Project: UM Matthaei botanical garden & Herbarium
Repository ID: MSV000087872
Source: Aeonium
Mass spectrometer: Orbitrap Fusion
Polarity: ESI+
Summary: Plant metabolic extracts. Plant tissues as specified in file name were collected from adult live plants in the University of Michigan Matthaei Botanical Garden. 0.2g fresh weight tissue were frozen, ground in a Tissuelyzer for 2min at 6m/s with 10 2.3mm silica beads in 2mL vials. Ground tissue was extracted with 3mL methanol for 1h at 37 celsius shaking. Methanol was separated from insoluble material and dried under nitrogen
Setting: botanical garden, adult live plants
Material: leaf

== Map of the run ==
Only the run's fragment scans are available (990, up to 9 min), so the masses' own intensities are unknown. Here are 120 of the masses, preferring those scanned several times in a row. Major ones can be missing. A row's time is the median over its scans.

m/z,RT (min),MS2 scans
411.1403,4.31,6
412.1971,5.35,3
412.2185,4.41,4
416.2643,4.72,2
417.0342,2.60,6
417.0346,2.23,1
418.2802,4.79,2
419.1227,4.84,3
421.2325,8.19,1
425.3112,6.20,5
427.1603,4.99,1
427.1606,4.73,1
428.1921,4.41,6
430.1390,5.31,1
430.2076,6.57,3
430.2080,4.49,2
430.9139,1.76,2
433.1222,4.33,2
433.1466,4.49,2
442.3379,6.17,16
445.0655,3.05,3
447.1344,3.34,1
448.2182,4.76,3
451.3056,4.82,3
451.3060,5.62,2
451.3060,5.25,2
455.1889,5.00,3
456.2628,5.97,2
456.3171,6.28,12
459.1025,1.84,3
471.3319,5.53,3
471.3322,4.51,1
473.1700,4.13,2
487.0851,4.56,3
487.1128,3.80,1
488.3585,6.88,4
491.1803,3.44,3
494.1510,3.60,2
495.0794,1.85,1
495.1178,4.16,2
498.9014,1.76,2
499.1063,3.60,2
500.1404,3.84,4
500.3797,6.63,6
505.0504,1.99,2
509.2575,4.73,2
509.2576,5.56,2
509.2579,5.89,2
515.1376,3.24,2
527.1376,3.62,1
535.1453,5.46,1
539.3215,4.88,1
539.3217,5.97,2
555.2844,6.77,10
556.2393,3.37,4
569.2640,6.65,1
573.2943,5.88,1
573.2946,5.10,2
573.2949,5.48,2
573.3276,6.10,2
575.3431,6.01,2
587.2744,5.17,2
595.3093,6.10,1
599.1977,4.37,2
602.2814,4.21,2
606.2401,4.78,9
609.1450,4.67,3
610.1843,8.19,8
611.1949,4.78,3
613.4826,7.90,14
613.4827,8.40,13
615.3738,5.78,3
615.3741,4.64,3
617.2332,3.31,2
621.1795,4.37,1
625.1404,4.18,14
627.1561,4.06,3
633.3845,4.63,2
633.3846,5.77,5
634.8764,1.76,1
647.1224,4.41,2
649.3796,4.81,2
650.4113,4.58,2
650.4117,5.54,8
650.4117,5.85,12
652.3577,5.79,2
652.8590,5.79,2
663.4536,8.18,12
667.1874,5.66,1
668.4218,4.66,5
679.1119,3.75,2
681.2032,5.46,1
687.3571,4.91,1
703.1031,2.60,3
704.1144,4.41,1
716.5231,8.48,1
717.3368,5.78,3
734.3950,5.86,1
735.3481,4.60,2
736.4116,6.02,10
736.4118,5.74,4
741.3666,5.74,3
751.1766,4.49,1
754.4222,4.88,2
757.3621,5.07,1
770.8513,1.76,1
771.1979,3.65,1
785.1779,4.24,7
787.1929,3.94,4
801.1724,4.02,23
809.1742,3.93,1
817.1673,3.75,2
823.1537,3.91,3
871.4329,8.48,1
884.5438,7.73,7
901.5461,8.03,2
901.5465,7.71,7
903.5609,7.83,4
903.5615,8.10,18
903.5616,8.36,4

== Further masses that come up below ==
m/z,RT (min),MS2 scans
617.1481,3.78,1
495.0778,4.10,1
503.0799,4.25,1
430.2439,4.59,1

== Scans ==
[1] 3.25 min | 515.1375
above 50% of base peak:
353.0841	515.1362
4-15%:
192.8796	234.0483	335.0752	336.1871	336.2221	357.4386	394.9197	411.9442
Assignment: Tentatively 6-O-Vanilloylsucrose, COc1cc(C(=O)OCC2OC(OC3(CO)OC(CO)C(O)C3O)C(O)C(O)C2O)ccc1O or a related isomer (C20H28O14, [M+Na]+).
Assigned peaks: 515.1362 = C20H28NaO14+ (precursor); 353.0841 = C14H18NaO9+; 335.0752 = C14H16NaO8+

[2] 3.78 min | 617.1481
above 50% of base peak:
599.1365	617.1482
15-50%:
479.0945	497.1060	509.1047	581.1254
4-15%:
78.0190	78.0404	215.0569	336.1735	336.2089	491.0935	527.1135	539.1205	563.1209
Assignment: [M+Na]+ of C27H30O15, probably Vicenin 2, O=c1cc(-c2ccc(O)cc2)oc2c(C3OC(CO)C(O)C(O)C3O)c(O)c(C3OC(CO)C(O)C(O)C3O)c(O)c12. Likely class: Flavonoids.
Assigned peaks: 617.1482 = C27H30NaO15+ (precursor); 599.1365 = C27H28NaO14+; 539.1205 = C27H23O12+; 509.1047 = C24H22NaO11+; 479.0945 = C23H20NaO10+; 336.1735 = C22H24O3+•
Ranked candidates for C27H30O15 [M+Na]+: Vicenin 2, O=c1cc(-c2ccc(O)cc2)oc2c(C3OC(CO)C(O)C(O)C3O)c(O)c(C3OC(CO)C(O)C(O)C3O)c(O)c12, p=0.81; O=c1c(-c2ccc(O)cc2)coc2c(C3OC(CO)C(O)C(O)C3O)c(O)c(C3OC(CO)C(O)C(O)C3O)c(O)c12, p=0.04; none of these, p=0.15

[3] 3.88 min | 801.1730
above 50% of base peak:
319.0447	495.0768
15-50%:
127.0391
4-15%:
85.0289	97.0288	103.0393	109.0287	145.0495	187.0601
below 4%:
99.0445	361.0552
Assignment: C33H37O23+; most likely C33H36O23 as [M+H]+. No structure assigned. Likely class: Flavonoids.
Assigned peaks: 495.0768 = C21H19O14+; 319.0447 = C15H11O8+; 187.0601 = C8H11O5+; 145.0495 = C6H9O4+; 127.0391 = C6H7O3+; 109.0287 = C6H5O2+; 103.0393 = C4H7O3+; 97.0288 = C5H5O2+; 85.0289 = C4H5O2+
Ranked candidates for C33H36O23 [M+H]+: CC(O)(CC(=O)O)CC(=O)OCC1OC(Oc2cc3oc(-c4cc(O)c(O)c(OC5OC(C(=O)O)C(O)C(O)C5O)c4)cc(=O)c3c(O)c2O)C(O)C(O)C1O (in silico), p=0.11; none of these, p=0.89

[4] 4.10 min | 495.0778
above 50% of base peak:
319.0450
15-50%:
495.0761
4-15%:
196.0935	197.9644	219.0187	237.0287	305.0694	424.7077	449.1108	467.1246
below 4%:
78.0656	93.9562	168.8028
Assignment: Tentatively Hibifolin, O=C(O)C1OC(Oc2c(O)cc(O)c3c(=O)c(O)c(-c4ccc(O)c(O)c4)oc23)C(O)C(O)C1O or a related isomer (C21H18O14, [M+H]+).
Assigned peaks: 495.0761 = C21H19O14+ (precursor); 319.0450 = C15H11O8+
Ranked candidates for C21H18O14 [M+H]+: Hibifolin, O=C(O)C1OC(Oc2c(O)cc(O)c3c(=O)c(O)c(-c4ccc(O)c(O)c4)oc23)C(O)C(O)C1O, p=0.43; none of these, p=0.57

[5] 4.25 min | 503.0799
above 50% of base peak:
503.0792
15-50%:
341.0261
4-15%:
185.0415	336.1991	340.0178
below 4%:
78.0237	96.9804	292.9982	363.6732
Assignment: Tentatively Myricetin-3-O-galactoside, O=c1c(OC2OC(CO)C(O)C(O)C2O)c(-c2cc(O)c(O)c(O)c2)oc2cc(O)cc(O)c12 or a related isomer (C21H20O13, [M+Na]+). Likely class: Flavonoids.
Assigned peaks: 503.0792 = C21H20NaO13+ (precursor); 341.0261 = C15H10NaO8+; 340.0178 = C15H9NaO8+•; 185.0415 = C6H10NaO5+

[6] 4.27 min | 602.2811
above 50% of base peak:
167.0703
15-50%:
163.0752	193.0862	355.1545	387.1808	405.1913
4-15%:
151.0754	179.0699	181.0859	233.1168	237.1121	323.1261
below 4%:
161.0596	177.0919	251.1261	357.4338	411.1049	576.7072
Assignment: Tentatively COc1cc(CC(CO)C(COC2OC(CO)C(O)C(O)C2O)Cc2cc(OC)c(O)c(OC)c2)cc(OC)c1O or a related isomer (C28H40O13, [M+NH4]+). Likely class: Lignan glycosides.
Assigned peaks: 405.1913 = C22H29O7+; 237.1121 = C13H17O4+; 233.1168 = C14H17O3+; 193.0862 = C11H13O3+; 181.0859 = C10H13O3+; 179.0699 = C10H11O3+; 167.0703 = C9H11O3+; 163.0752 = C10H11O2+; 151.0754 = C9H11O2+
Ranked candidates for C28H40O13 [M+NH4]+: COc1cc(CC(CO)C(COC2OC(CO)C(O)C(O)C2O)Cc2cc(OC)c(O)c(OC)c2)cc(OC)c1O, p=0.23; COCC(Cc1cc(OC)c(O)c(OC)c1)C(COC1OC(CO)C(O)C(O)C1O)Cc1cc(O)c(O)c(OC)c1, p=0.04; COc1cc(CC(CO)C(CO)Cc2cc(OC)c(OC3OC(CO)C(O)C(O)C3O)c(OC)c2)cc(OC)c1O, p=0.03; none of these, p=0.70

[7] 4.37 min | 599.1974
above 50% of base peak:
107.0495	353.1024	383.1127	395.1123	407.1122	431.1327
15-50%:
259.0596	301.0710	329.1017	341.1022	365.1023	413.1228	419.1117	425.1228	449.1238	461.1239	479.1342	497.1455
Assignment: [M+H]+ of C27H34O15, probably Phloretin + C-Hex, C-Hex, O=C(CCc1ccc(O)cc1)c1c(O)c(C2OC(CO)C(O)C(O)C2O)c(O)c(C2OC(CO)C(O)C(O)C2O)c1O. Likely class: Linear 1,3-diarylpropanoids.
Assigned peaks: 497.1455 = C26H25O10+; 479.1342 = C26H23O9+; 449.1238 = C25H21O8+; 431.1327 = C22H23O9+; 419.1117 = C24H19O7+; 341.1022 = C19H17O6+; 329.1017 = C18H17O6+; 301.0710 = C16H13O6+; 259.0596 = C14H11O5+; 107.0495 = C7H7O+ hydroxybenzyl
Ranked candidates for C27H34O15 [M+H]+: Phloretin + C-Hex, C-Hex, O=C(CCc1ccc(O)cc1)c1c(O)c(C2OC(CO)C(O)C(O)C2O)c(O)c(C2OC(CO)C(O)C(O)C2O)c1O, p=0.75; O=C(CCc1cc(C2OC(CO)C(O)C(O)C2O)c(O)c(C2OC(CO)C(O)C(O)C2O)c1)c1c(O)cc(O)cc1O, p=0.04; none of these, p=0.21

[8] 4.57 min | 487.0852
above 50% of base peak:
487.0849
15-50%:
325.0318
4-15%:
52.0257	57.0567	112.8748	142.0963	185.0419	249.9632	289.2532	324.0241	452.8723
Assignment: Tentatively Hyperoside, O=c1c(OC2OC(CO)C(O)C(O)C2O)c(-c2ccc(O)c(O)c2)oc2cc(O)cc(O)c12 or a related isomer (C21H20O12, [M+Na]+). Likely class: Flavonoids.
Assigned peaks: 487.0849 = C21H20NaO12+ (precursor); 325.0318 = C15H10NaO7+; 324.0241 = C15H9NaO7+•; 185.0419 = C6H10NaO5+
Ranked candidates for C21H20O12 [M+Na]+: Hyperoside, O=c1c(OC2OC(CO)C(O)C(O)C2O)c(-c2ccc(O)c(O)c2)oc2cc(O)cc(O)c12, p=0.34; O=c1c(OC2OC(CO)C(O)C(O)C2O)c(-c2ccc(O)cc2O)oc2cc(O)cc(O)c12, p=0.10; O=c1c(OC2OC(CO)C(O)C(O)C2O)c(-c2cc(O)cc(O)c2)oc2cc(O)cc(O)c12, p=0.06; Isoquercitroside, O=c1c(OC2OC(C(O)CO)C(O)C2O)c(-c2ccc(O)c(O)c2)oc2cc(O)cc(O)c12, p=0.04; Spiraeoside, O=c1c(O)c(-c2ccc(OC3OC(CO)C(O)C(O)C3O)c(O)c2)oc2cc(O)cc(O)c12, p=0.04; none of these, p=0.42

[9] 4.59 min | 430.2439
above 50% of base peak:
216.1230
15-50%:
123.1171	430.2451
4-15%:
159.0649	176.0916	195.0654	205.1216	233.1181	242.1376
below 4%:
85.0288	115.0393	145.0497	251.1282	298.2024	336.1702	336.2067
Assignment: [M+H]+ of C21H35NO8, probably COC(=O)CCC(=O)OCCN1C(C)(C)CC(OC(=O)CCC(=O)OC)CC1(C)C.
Assigned peaks: 430.2451 = C21H36NO8+ (precursor); 242.1376 = C12H20NO4+; 233.1181 = C14H17O3+; 216.1230 = C10H18NO4+; 205.1216 = C13H17O2+; 195.0654 = C10H11O4+; 176.0916 = C7H14NO4+; 159.0649 = C7H11O4+; 123.1171 = C9H15+
Ranked candidates for C21H35NO8 [M+H]+: COC(=O)CCC(=O)OCCN1C(C)(C)CC(OC(=O)CCC(=O)OC)CC1(C)C, p=0.75; none of these, p=0.25

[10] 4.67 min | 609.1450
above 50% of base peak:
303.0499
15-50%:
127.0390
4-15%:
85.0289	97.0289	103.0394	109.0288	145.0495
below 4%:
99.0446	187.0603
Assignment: Tentatively CC(O)(CC(=O)O)CC(=O)OCC1OC(Oc2c(-c3ccc(O)c(O)c3)oc3cc(O)cc(O)c3c2=O)C(O)C(O)C1O or a related isomer (C27H28O16, [M+H]+).
Assigned peaks: 303.0499 = C15H11O7+; 145.0495 = C6H9O4+; 127.0390 = C6H7O3+; 109.0288 = C6H5O2+; 103.0394 = C4H7O3+; 97.0289 = C5H5O2+; 85.0289 = C4H5O2+
Ranked candidates for C27H28O16 [M+H]+: CC(O)(CC(=O)O)CC(=O)OCC1OC(Oc2c(-c3ccc(O)c(O)c3)oc3cc(O)cc(O)c3c2=O)C(O)C(O)C1O, p=0.34; none of these, p=0.66

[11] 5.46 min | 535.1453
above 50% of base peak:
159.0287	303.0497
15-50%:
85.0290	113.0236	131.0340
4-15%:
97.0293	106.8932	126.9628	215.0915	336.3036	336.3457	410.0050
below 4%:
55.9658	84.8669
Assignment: Tentatively Parthenosin, CCCCOC(=O)C1OC(Oc2c(-c3ccc(O)c(O)c3)oc3cc(O)cc(O)c3c2=O)C(O)C(O)C1O or a related isomer (C25H26O13, [M+H]+). Likely class: Flavonoids.
Assigned peaks: 303.0497 = C15H11O7+; 215.0915 = C10H15O5+; 159.0287 = C6H7O5+; 131.0340 = C5H7O4+; 113.0236 = C5H5O3+; 97.0293 = C5H5O2+; 85.0290 = C4H5O2+

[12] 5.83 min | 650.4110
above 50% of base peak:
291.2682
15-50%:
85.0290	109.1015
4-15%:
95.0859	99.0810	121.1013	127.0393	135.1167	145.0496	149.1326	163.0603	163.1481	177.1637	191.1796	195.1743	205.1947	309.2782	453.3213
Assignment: C32H60NO12+; most likely C32H56O12 as [M+NH4]+. No structure assigned. Likely class: Prenol lipids.
Assigned peaks: 453.3213 = C26H45O6+; 309.2782 = C20H37O2+; 291.2682 = C20H35O+; 205.1947 = C15H25+; 195.1743 = C13H23O+; 191.1796 = C14H23+; 177.1637 = C13H21+; 163.1481 = C12H19+; 163.0603 = C6H11O5+; 149.1326 = C11H17+; 145.0496 = C6H9O4+; 135.1167 = C10H15+; 127.0393 = C6H7O3+; 121.1013 = C9H13+; 109.1015 = C8H13+; 99.0810 = C6H11O+; 95.0859 = C7H11+; 85.0290 = C4H5O2+

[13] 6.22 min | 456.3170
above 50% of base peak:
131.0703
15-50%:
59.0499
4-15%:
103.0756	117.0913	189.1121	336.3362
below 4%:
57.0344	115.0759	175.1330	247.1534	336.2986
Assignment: C21H46NO9+; most likely C21H42O9 as [M+NH4]+. No structure assigned. Likely class: Organooxygen compounds.
Assigned peaks: 189.1121 = C9H17O4+; 131.0703 = C6H11O3+; 117.0913 = C6H13O2+; 103.0756 = C5H11O2+; 59.0499 = C3H7O+
Ranked candidates for C21H42O9 [M+NH4]+: CC(O)COC(C)COC(C)COC(C)COC(C)COC(C)COC(C)C(=O)O (in silico), p=0.15; CC(O)COC(C)COC(C)COC(C)COC(C)COC(C)COCCC(=O)O, p=0.05; none of these, p=0.80

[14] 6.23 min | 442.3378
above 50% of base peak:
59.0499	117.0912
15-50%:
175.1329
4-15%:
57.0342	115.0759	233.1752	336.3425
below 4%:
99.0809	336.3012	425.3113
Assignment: [M+NH4]+ of C21H44O8, probably PPG (7), CC(O)COC(C)COC(C)COC(C)COC(C)COC(C)COC(C)CO. Likely class: Organooxygen compounds.
Assigned peaks: 233.1752 = C12H25O4+; 175.1329 = C9H19O3+; 117.0912 = C6H13O2+; 115.0759 = C6H11O2+; 59.0499 = C3H7O+; 57.0342 = C3H5O+
Ranked candidates for C21H44O8 [M+NH4]+: PPG (7), CC(O)COC(C)COC(C)COC(C)COC(C)COC(C)COC(C)CO, p=0.86; CC(O)COCC(C)OCC(C)OCC(C)OCC(C)OCC(C)OCC(C)O, p=0.03; none of these, p=0.11

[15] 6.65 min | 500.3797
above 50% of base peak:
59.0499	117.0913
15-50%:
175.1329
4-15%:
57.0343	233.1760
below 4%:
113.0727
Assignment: [M+NH4]+ of C24H50O9, probably PPG (8), CC(O)COC(C)COC(C)COC(C)COC(C)COC(C)COC(C)COC(C)CO. Likely class: Organooxygen compounds.
Assigned peaks: 233.1760 = C12H25O4+; 175.1329 = C9H19O3+; 117.0913 = C6H13O2+; 59.0499 = C3H7O+; 57.0343 = C3H5O+
Ranked candidates for C24H50O9 [M+NH4]+: PPG (8), CC(O)COC(C)COC(C)COC(C)COC(C)COC(C)COC(C)COC(C)CO, p=0.72; CC(O)COC(C)COC(C)COC(C)COCC(C)OCC(C)OCC(C)OCC(C)O, p=0.06; none of these, p=0.22

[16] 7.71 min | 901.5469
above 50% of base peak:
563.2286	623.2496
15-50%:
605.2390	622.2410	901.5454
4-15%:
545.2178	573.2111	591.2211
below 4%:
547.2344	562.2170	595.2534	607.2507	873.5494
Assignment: Tentatively C=CC1=C(C)C2=NC1=CC1=NC(=C(CC)C1=CO)C=c1[nH]c3c(c1C)C(=O)C(O)(C(=O)OC)C=3C1=NC(=C2)C(C)C1CCC(=O)OCC=C(C)CCCC(C)CCCC(C)CCCC(C)C or a related isomer (C55H72N4O7, [M+H]+).
Assigned peaks: 901.5454 = C55H73N4O7+ (precursor); 623.2496 = C35H35N4O7+; 622.2410 = C35H34N4O7+•; 605.2390 = C35H33N4O6+; 573.2111 = C34H29N4O5+; 563.2286 = C33H31N4O5+; 545.2178 = C33H29N4O4+

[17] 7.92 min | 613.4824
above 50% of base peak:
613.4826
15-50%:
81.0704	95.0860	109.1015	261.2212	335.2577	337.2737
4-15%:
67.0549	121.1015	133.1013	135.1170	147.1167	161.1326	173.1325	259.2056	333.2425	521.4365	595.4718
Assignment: C39H65O5+; most likely C39H64O5 as [M+H]+. No structure assigned. Likely class: Glycerolipids.
Assigned peaks: 613.4826 = C39H65O5+ (precursor); 595.4718 = C39H63O4+; 521.4365 = C36H57O2+; 337.2737 = C21H37O3+; 335.2577 = C21H35O3+; 333.2425 = C21H33O3+; 261.2212 = C18H29O+; 259.2056 = C18H27O+; 173.1325 = C13H17+; 161.1326 = C12H17+; 147.1167 = C11H15+; 135.1170 = C10H15+; 133.1013 = C10H13+; 121.1015 = C9H13+; 109.1015 = C8H13+; 95.0860 = C7H11+; 81.0704 = C6H9+; 67.0549 = C5H7+

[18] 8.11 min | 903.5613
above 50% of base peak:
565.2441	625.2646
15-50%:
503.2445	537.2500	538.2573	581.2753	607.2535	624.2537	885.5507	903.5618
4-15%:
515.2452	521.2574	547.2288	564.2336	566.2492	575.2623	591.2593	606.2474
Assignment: Tentatively C=Cc1c(C)c2cc3nc(c4c5nc(cc6[nH]c(cc1[nH]2)c(C)c6CC)C(C)=C5C(=O)OC4(O)C(=O)OC)C(CCC(=O)OCC=C(C)CCCC(C)CCCC(C)CCCC(C)C)C3C or a related isomer (C55H74N4O7, [M+H]+). Likely class: Tetrapyrroles and derivatives.
Assigned peaks: 903.5618 = C55H75N4O7+ (precursor); 885.5507 = C55H73N4O6+; 625.2646 = C35H37N4O7+; 607.2535 = C35H35N4O6+; 606.2474 = C37H36NO7+; 591.2593 = C35H35N4O5+; 581.2753 = C34H37N4O5+; 565.2441 = C33H33N4O5+; 537.2500 = C32H33N4O4+; 521.2574 = C32H33N4O3+

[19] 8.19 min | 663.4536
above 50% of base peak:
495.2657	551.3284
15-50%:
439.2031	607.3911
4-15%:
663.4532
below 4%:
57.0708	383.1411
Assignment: Level 2: Tris(2,4-di-tert-butylphenyl)phosphate | C42H63O4P | [M+H]+ | CC(C)(C)c1ccc(OP(=O)(Oc2ccc(C(C)(C)C)cc2C(C)(C)C)Oc2ccc(C(C)(C)C)cc2C(C)(C)C)c(C(C)(C)C)c1. Class: Organic acids and derivatives / Organic phosphoric acids and derivatives.
Assigned peaks: 663.4532 = C42H64O4P+ (precursor); 607.3911 = C38H56O4P+; 551.3284 = C34H48O4P+; 495.2657 = C30H40O4P+; 439.2031 = C26H32O4P+; 383.1411 = C22H24O4P+

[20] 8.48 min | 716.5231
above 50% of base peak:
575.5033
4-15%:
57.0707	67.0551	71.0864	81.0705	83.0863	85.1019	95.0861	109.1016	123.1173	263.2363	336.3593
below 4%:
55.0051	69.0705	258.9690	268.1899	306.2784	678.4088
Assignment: Lipid: PE 34:2 (C39H74NO8P, [M+H]+).
Assigned peaks: 575.5033 = C37H67O4+; 263.2363 = C18H31O+; 123.1173 = C9H15+; 109.1016 = C8H13+; 95.0861 = C7H11+; 85.1019 = C6H13+; 83.0863 = C6H11+; 81.0705 = C6H9+; 71.0864 = C5H11+; 67.0551 = C5H7+; 57.0707 = C4H9+

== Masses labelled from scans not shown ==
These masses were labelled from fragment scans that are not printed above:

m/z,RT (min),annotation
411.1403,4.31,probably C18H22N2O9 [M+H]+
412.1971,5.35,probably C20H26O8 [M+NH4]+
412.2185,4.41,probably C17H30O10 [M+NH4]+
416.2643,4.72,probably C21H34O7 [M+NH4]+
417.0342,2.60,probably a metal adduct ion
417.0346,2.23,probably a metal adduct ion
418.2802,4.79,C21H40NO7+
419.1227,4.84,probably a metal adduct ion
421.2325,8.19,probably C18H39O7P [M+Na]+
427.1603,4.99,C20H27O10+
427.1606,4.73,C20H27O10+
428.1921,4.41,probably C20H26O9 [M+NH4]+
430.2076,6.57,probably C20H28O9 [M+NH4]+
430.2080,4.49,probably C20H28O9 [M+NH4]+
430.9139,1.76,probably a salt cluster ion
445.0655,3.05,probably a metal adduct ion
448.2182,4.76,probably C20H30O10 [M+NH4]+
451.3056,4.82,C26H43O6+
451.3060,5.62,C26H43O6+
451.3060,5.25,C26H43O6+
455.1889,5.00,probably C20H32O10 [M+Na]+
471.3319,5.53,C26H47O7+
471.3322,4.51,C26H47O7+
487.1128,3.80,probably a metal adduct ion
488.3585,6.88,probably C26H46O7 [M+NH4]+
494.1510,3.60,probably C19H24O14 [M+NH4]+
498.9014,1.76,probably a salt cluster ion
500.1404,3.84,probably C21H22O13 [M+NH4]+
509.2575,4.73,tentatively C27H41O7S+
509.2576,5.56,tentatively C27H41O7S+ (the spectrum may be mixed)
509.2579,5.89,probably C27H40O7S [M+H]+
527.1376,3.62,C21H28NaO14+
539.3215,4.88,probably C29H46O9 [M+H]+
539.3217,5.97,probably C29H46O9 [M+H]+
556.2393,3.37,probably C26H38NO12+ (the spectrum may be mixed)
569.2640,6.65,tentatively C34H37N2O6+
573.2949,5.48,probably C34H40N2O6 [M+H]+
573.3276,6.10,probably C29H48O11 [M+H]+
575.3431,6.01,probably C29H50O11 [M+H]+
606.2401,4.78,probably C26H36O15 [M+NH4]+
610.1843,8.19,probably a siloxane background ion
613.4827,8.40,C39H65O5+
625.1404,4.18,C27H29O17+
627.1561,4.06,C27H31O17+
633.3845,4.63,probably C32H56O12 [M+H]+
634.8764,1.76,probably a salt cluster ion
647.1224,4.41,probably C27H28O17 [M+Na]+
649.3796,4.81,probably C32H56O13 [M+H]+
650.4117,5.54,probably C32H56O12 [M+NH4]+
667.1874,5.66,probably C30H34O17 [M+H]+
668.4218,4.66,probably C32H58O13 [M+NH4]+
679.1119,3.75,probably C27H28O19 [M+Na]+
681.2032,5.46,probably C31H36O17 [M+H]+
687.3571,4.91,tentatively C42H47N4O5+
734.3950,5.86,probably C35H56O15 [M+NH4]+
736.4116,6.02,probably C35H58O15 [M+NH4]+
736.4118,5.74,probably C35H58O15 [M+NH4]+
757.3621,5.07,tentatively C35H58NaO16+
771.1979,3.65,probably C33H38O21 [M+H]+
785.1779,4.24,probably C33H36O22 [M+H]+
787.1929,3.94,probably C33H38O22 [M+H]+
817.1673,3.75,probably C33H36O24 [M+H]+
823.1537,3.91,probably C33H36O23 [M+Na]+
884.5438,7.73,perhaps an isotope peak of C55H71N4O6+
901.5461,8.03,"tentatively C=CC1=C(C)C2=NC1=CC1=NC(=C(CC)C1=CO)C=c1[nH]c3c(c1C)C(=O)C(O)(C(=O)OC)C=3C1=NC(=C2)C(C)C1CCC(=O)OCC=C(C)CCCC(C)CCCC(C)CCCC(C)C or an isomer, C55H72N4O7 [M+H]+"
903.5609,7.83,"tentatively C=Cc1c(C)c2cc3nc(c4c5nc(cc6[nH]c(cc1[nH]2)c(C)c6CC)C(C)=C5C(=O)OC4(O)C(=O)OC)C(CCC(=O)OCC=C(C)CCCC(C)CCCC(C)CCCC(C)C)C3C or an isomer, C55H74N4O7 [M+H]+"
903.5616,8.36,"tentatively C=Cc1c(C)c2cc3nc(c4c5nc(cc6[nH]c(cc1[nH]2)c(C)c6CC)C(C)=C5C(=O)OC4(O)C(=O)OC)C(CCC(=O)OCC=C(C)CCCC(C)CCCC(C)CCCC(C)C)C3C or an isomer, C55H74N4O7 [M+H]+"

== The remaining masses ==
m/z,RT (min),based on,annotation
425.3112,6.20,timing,"probably [M+H]+ of the molecule that gives 442.3379 (likely PPG (7)), usually a lab contaminant"
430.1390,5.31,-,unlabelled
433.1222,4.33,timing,probably [M+Na]+ of the molecule that gives 411.1403 (C18H22N2O9)
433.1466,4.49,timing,probably [M+Na]+ of the molecule that gives 428.1921 (C20H26O9)
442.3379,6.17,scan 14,"likely PPG (7), C21H44O8 [M+NH4]+, usually a lab contaminant"
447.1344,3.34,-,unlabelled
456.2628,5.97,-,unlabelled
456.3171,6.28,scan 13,probably C21H42O9 [M+NH4]+
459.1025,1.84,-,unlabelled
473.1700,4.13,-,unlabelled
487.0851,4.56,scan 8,"tentatively Hyperoside or an isomer, C21H20O12 [M+Na]+"
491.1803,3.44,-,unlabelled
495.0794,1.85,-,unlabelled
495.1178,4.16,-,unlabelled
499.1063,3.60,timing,probably [M+Na]+ of the molecule that gives 494.1510 (C19H24O14)
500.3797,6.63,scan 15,"likely PPG (8), C24H50O9 [M+NH4]+, usually a lab contaminant"
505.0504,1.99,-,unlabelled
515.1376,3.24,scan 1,"tentatively 6-O-Vanilloylsucrose or an isomer, C20H28O14 [M+Na]+"
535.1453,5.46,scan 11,"tentatively Parthenosin or an isomer, C25H26O13 [M+H]+"
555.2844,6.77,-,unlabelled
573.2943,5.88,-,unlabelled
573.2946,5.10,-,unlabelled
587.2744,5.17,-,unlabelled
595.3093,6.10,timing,probably [M+Na]+ of the molecule that gives 573.3276 (C29H48O11)
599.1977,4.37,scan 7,"likely Phloretin + C-Hex, C-Hex, C27H34O15 [M+H]+"
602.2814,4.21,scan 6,"tentatively COc1cc(CC(CO)C(COC2OC(CO)C(O)C(O)C2O)Cc2cc(OC)c(O)c(OC)c2)cc(OC)c1O or an isomer, C28H40O13 [M+NH4]+"
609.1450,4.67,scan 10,"tentatively CC(O)(CC(=O)O)CC(=O)OCC1OC(Oc2c(-c3ccc(O)c(O)c3)oc3cc(O)cc(O)c3c2=O)C(O)C(O)C1O or an isomer, C27H28O16 [M+H]+"
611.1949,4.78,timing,probably [M+Na]+ of the molecule that gives 606.2401 (C26H36O15)
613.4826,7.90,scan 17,probably C39H64O5 [M+H]+
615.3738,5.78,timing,probably [M+H-H2O]+ of the molecule that gives 650.4117 (C32H56O12)
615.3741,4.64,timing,probably [M+H-H2O]+ of the molecule that gives 633.3845 (C32H56O12)
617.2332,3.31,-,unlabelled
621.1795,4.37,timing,"probably [M+Na]+ of the molecule that gives 599.1977 (likely Phloretin + C-Hex, C-Hex)"
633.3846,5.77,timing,probably [M+H]+ of the molecule that gives 650.4117 (C32H56O12)
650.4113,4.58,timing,probably [M+NH4]+ of the molecule that gives 633.3845 (C32H56O12)
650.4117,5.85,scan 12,probably C32H56O12 [M+NH4]+
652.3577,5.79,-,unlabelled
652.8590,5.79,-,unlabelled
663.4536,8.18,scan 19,"putatively Tris(2,4-di-tert-butylphenyl)phosphate, C42H63O4P [M+H]+, usually a lab contaminant"
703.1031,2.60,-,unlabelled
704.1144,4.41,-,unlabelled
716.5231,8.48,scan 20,"PE 34:2, C39H74NO8P [M+H]+"
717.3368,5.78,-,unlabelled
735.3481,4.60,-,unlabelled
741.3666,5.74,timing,probably [M+Na]+ of the molecule that gives 736.4118 (C35H58O15)
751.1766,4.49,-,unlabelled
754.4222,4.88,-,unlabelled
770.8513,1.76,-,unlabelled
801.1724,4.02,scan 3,probably C33H36O23 [M+H]+
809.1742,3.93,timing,probably [M+Na]+ of the molecule that gives 787.1929 (C33H38O22)
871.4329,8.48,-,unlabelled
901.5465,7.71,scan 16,"tentatively C=CC1=C(C)C2=NC1=CC1=NC(=C(CC)C1=CO)C=c1[nH]c3c(c1C)C(=O)C(O)(C(=O)OC)C=3C1=NC(=C2)C(C)C1CCC(=O)OCC=C(C)CCCC(C)CCCC(C)CCCC(C)C or an isomer, C55H72N4O7 [M+H]+"
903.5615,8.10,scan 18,"tentatively C=Cc1c(C)c2cc3nc(c4c5nc(cc6[nH]c(cc1[nH]2)c(C)c6CC)C(C)=C5C(=O)OC4(O)C(=O)OC)C(CCC(=O)OCC=C(C)CCCC(C)CCCC(C)CCCC(C)C)C3C or an isomer, C55H74N4O7 [M+H]+"
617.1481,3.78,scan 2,"likely Vicenin 2, C27H30O15 [M+Na]+"
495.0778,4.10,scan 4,"tentatively Hibifolin or an isomer, C21H18O14 [M+H]+"
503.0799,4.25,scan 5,"tentatively Myricetin-3-O-galactoside or an isomer, C21H20O13 [M+Na]+"
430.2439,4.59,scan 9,"likely COC(=O)CCC(=O)OCCN1C(C)(C)CC(OC(=O)CCC(=O)OC)CC1(C)C, C21H35NO8 [M+H]+, usually a lab contaminant"

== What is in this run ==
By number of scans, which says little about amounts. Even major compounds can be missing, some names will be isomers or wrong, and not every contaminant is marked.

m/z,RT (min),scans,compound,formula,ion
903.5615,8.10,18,tentatively C=Cc1c(C)c2cc3nc(c4c5nc(cc6[nH]c(cc1[nH]2)c(C)c6CC)C(C)=C5C(=O)OC4(O)C(=O)OC)C(CCC(=O)OCC=C(C)CCCC(C)CCCC(C)CCCC(C)C)C3C or an isomer,C55H74N4O7,[M+H]+
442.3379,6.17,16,"likely PPG (7), usually a lab contaminant",C21H44O8,[M+NH4]+
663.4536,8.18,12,"putatively Tris(2,4-di-tert-butylphenyl)phosphate, usually a lab contaminant",C42H63O4P,[M+H]+
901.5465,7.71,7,tentatively C=CC1=C(C)C2=NC1=CC1=NC(=C(CC)C1=CO)C=c1[nH]c3c(c1C)C(=O)C(O)(C(=O)OC)C=3C1=NC(=C2)C(C)C1CCC(=O)OCC=C(C)CCCC(C)CCCC(C)CCCC(C)C or an isomer,C55H72N4O7,[M+H]+
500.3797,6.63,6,"likely PPG (8), usually a lab contaminant",C24H50O9,[M+NH4]+
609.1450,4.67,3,tentatively CC(O)(CC(=O)O)CC(=O)OCC1OC(Oc2c(-c3ccc(O)c(O)c3)oc3cc(O)cc(O)c3c2=O)C(O)C(O)C1O or an isomer,C27H28O16,[M+H]+
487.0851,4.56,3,tentatively Hyperoside or an isomer,C21H20O12,[M+Na]+
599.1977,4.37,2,"likely Phloretin + C-Hex, C-Hex",C27H34O15,[M+H]+
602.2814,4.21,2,tentatively COc1cc(CC(CO)C(COC2OC(CO)C(O)C(O)C2O)Cc2cc(OC)c(O)c(OC)c2)cc(OC)c1O or an isomer,C28H40O13,[M+NH4]+
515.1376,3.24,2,tentatively 6-O-Vanilloylsucrose or an isomer,C20H28O14,[M+Na]+
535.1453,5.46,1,tentatively Parthenosin or an isomer,C25H26O13,[M+H]+
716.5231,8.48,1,PE 34:2,C39H74NO8P,[M+H]+
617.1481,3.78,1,likely Vicenin 2,C27H30O15,[M+Na]+
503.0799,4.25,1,tentatively Myricetin-3-O-galactoside or an isomer,C21H20O13,[M+Na]+
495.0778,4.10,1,tentatively Hibifolin or an isomer,C21H18O14,[M+H]+
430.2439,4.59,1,"likely COC(=O)CCC(=O)OCCN1C(C)(C)CC(OC(=O)CCC(=O)OC)CC1(C)C, usually a lab contaminant",C21H35NO8,[M+H]+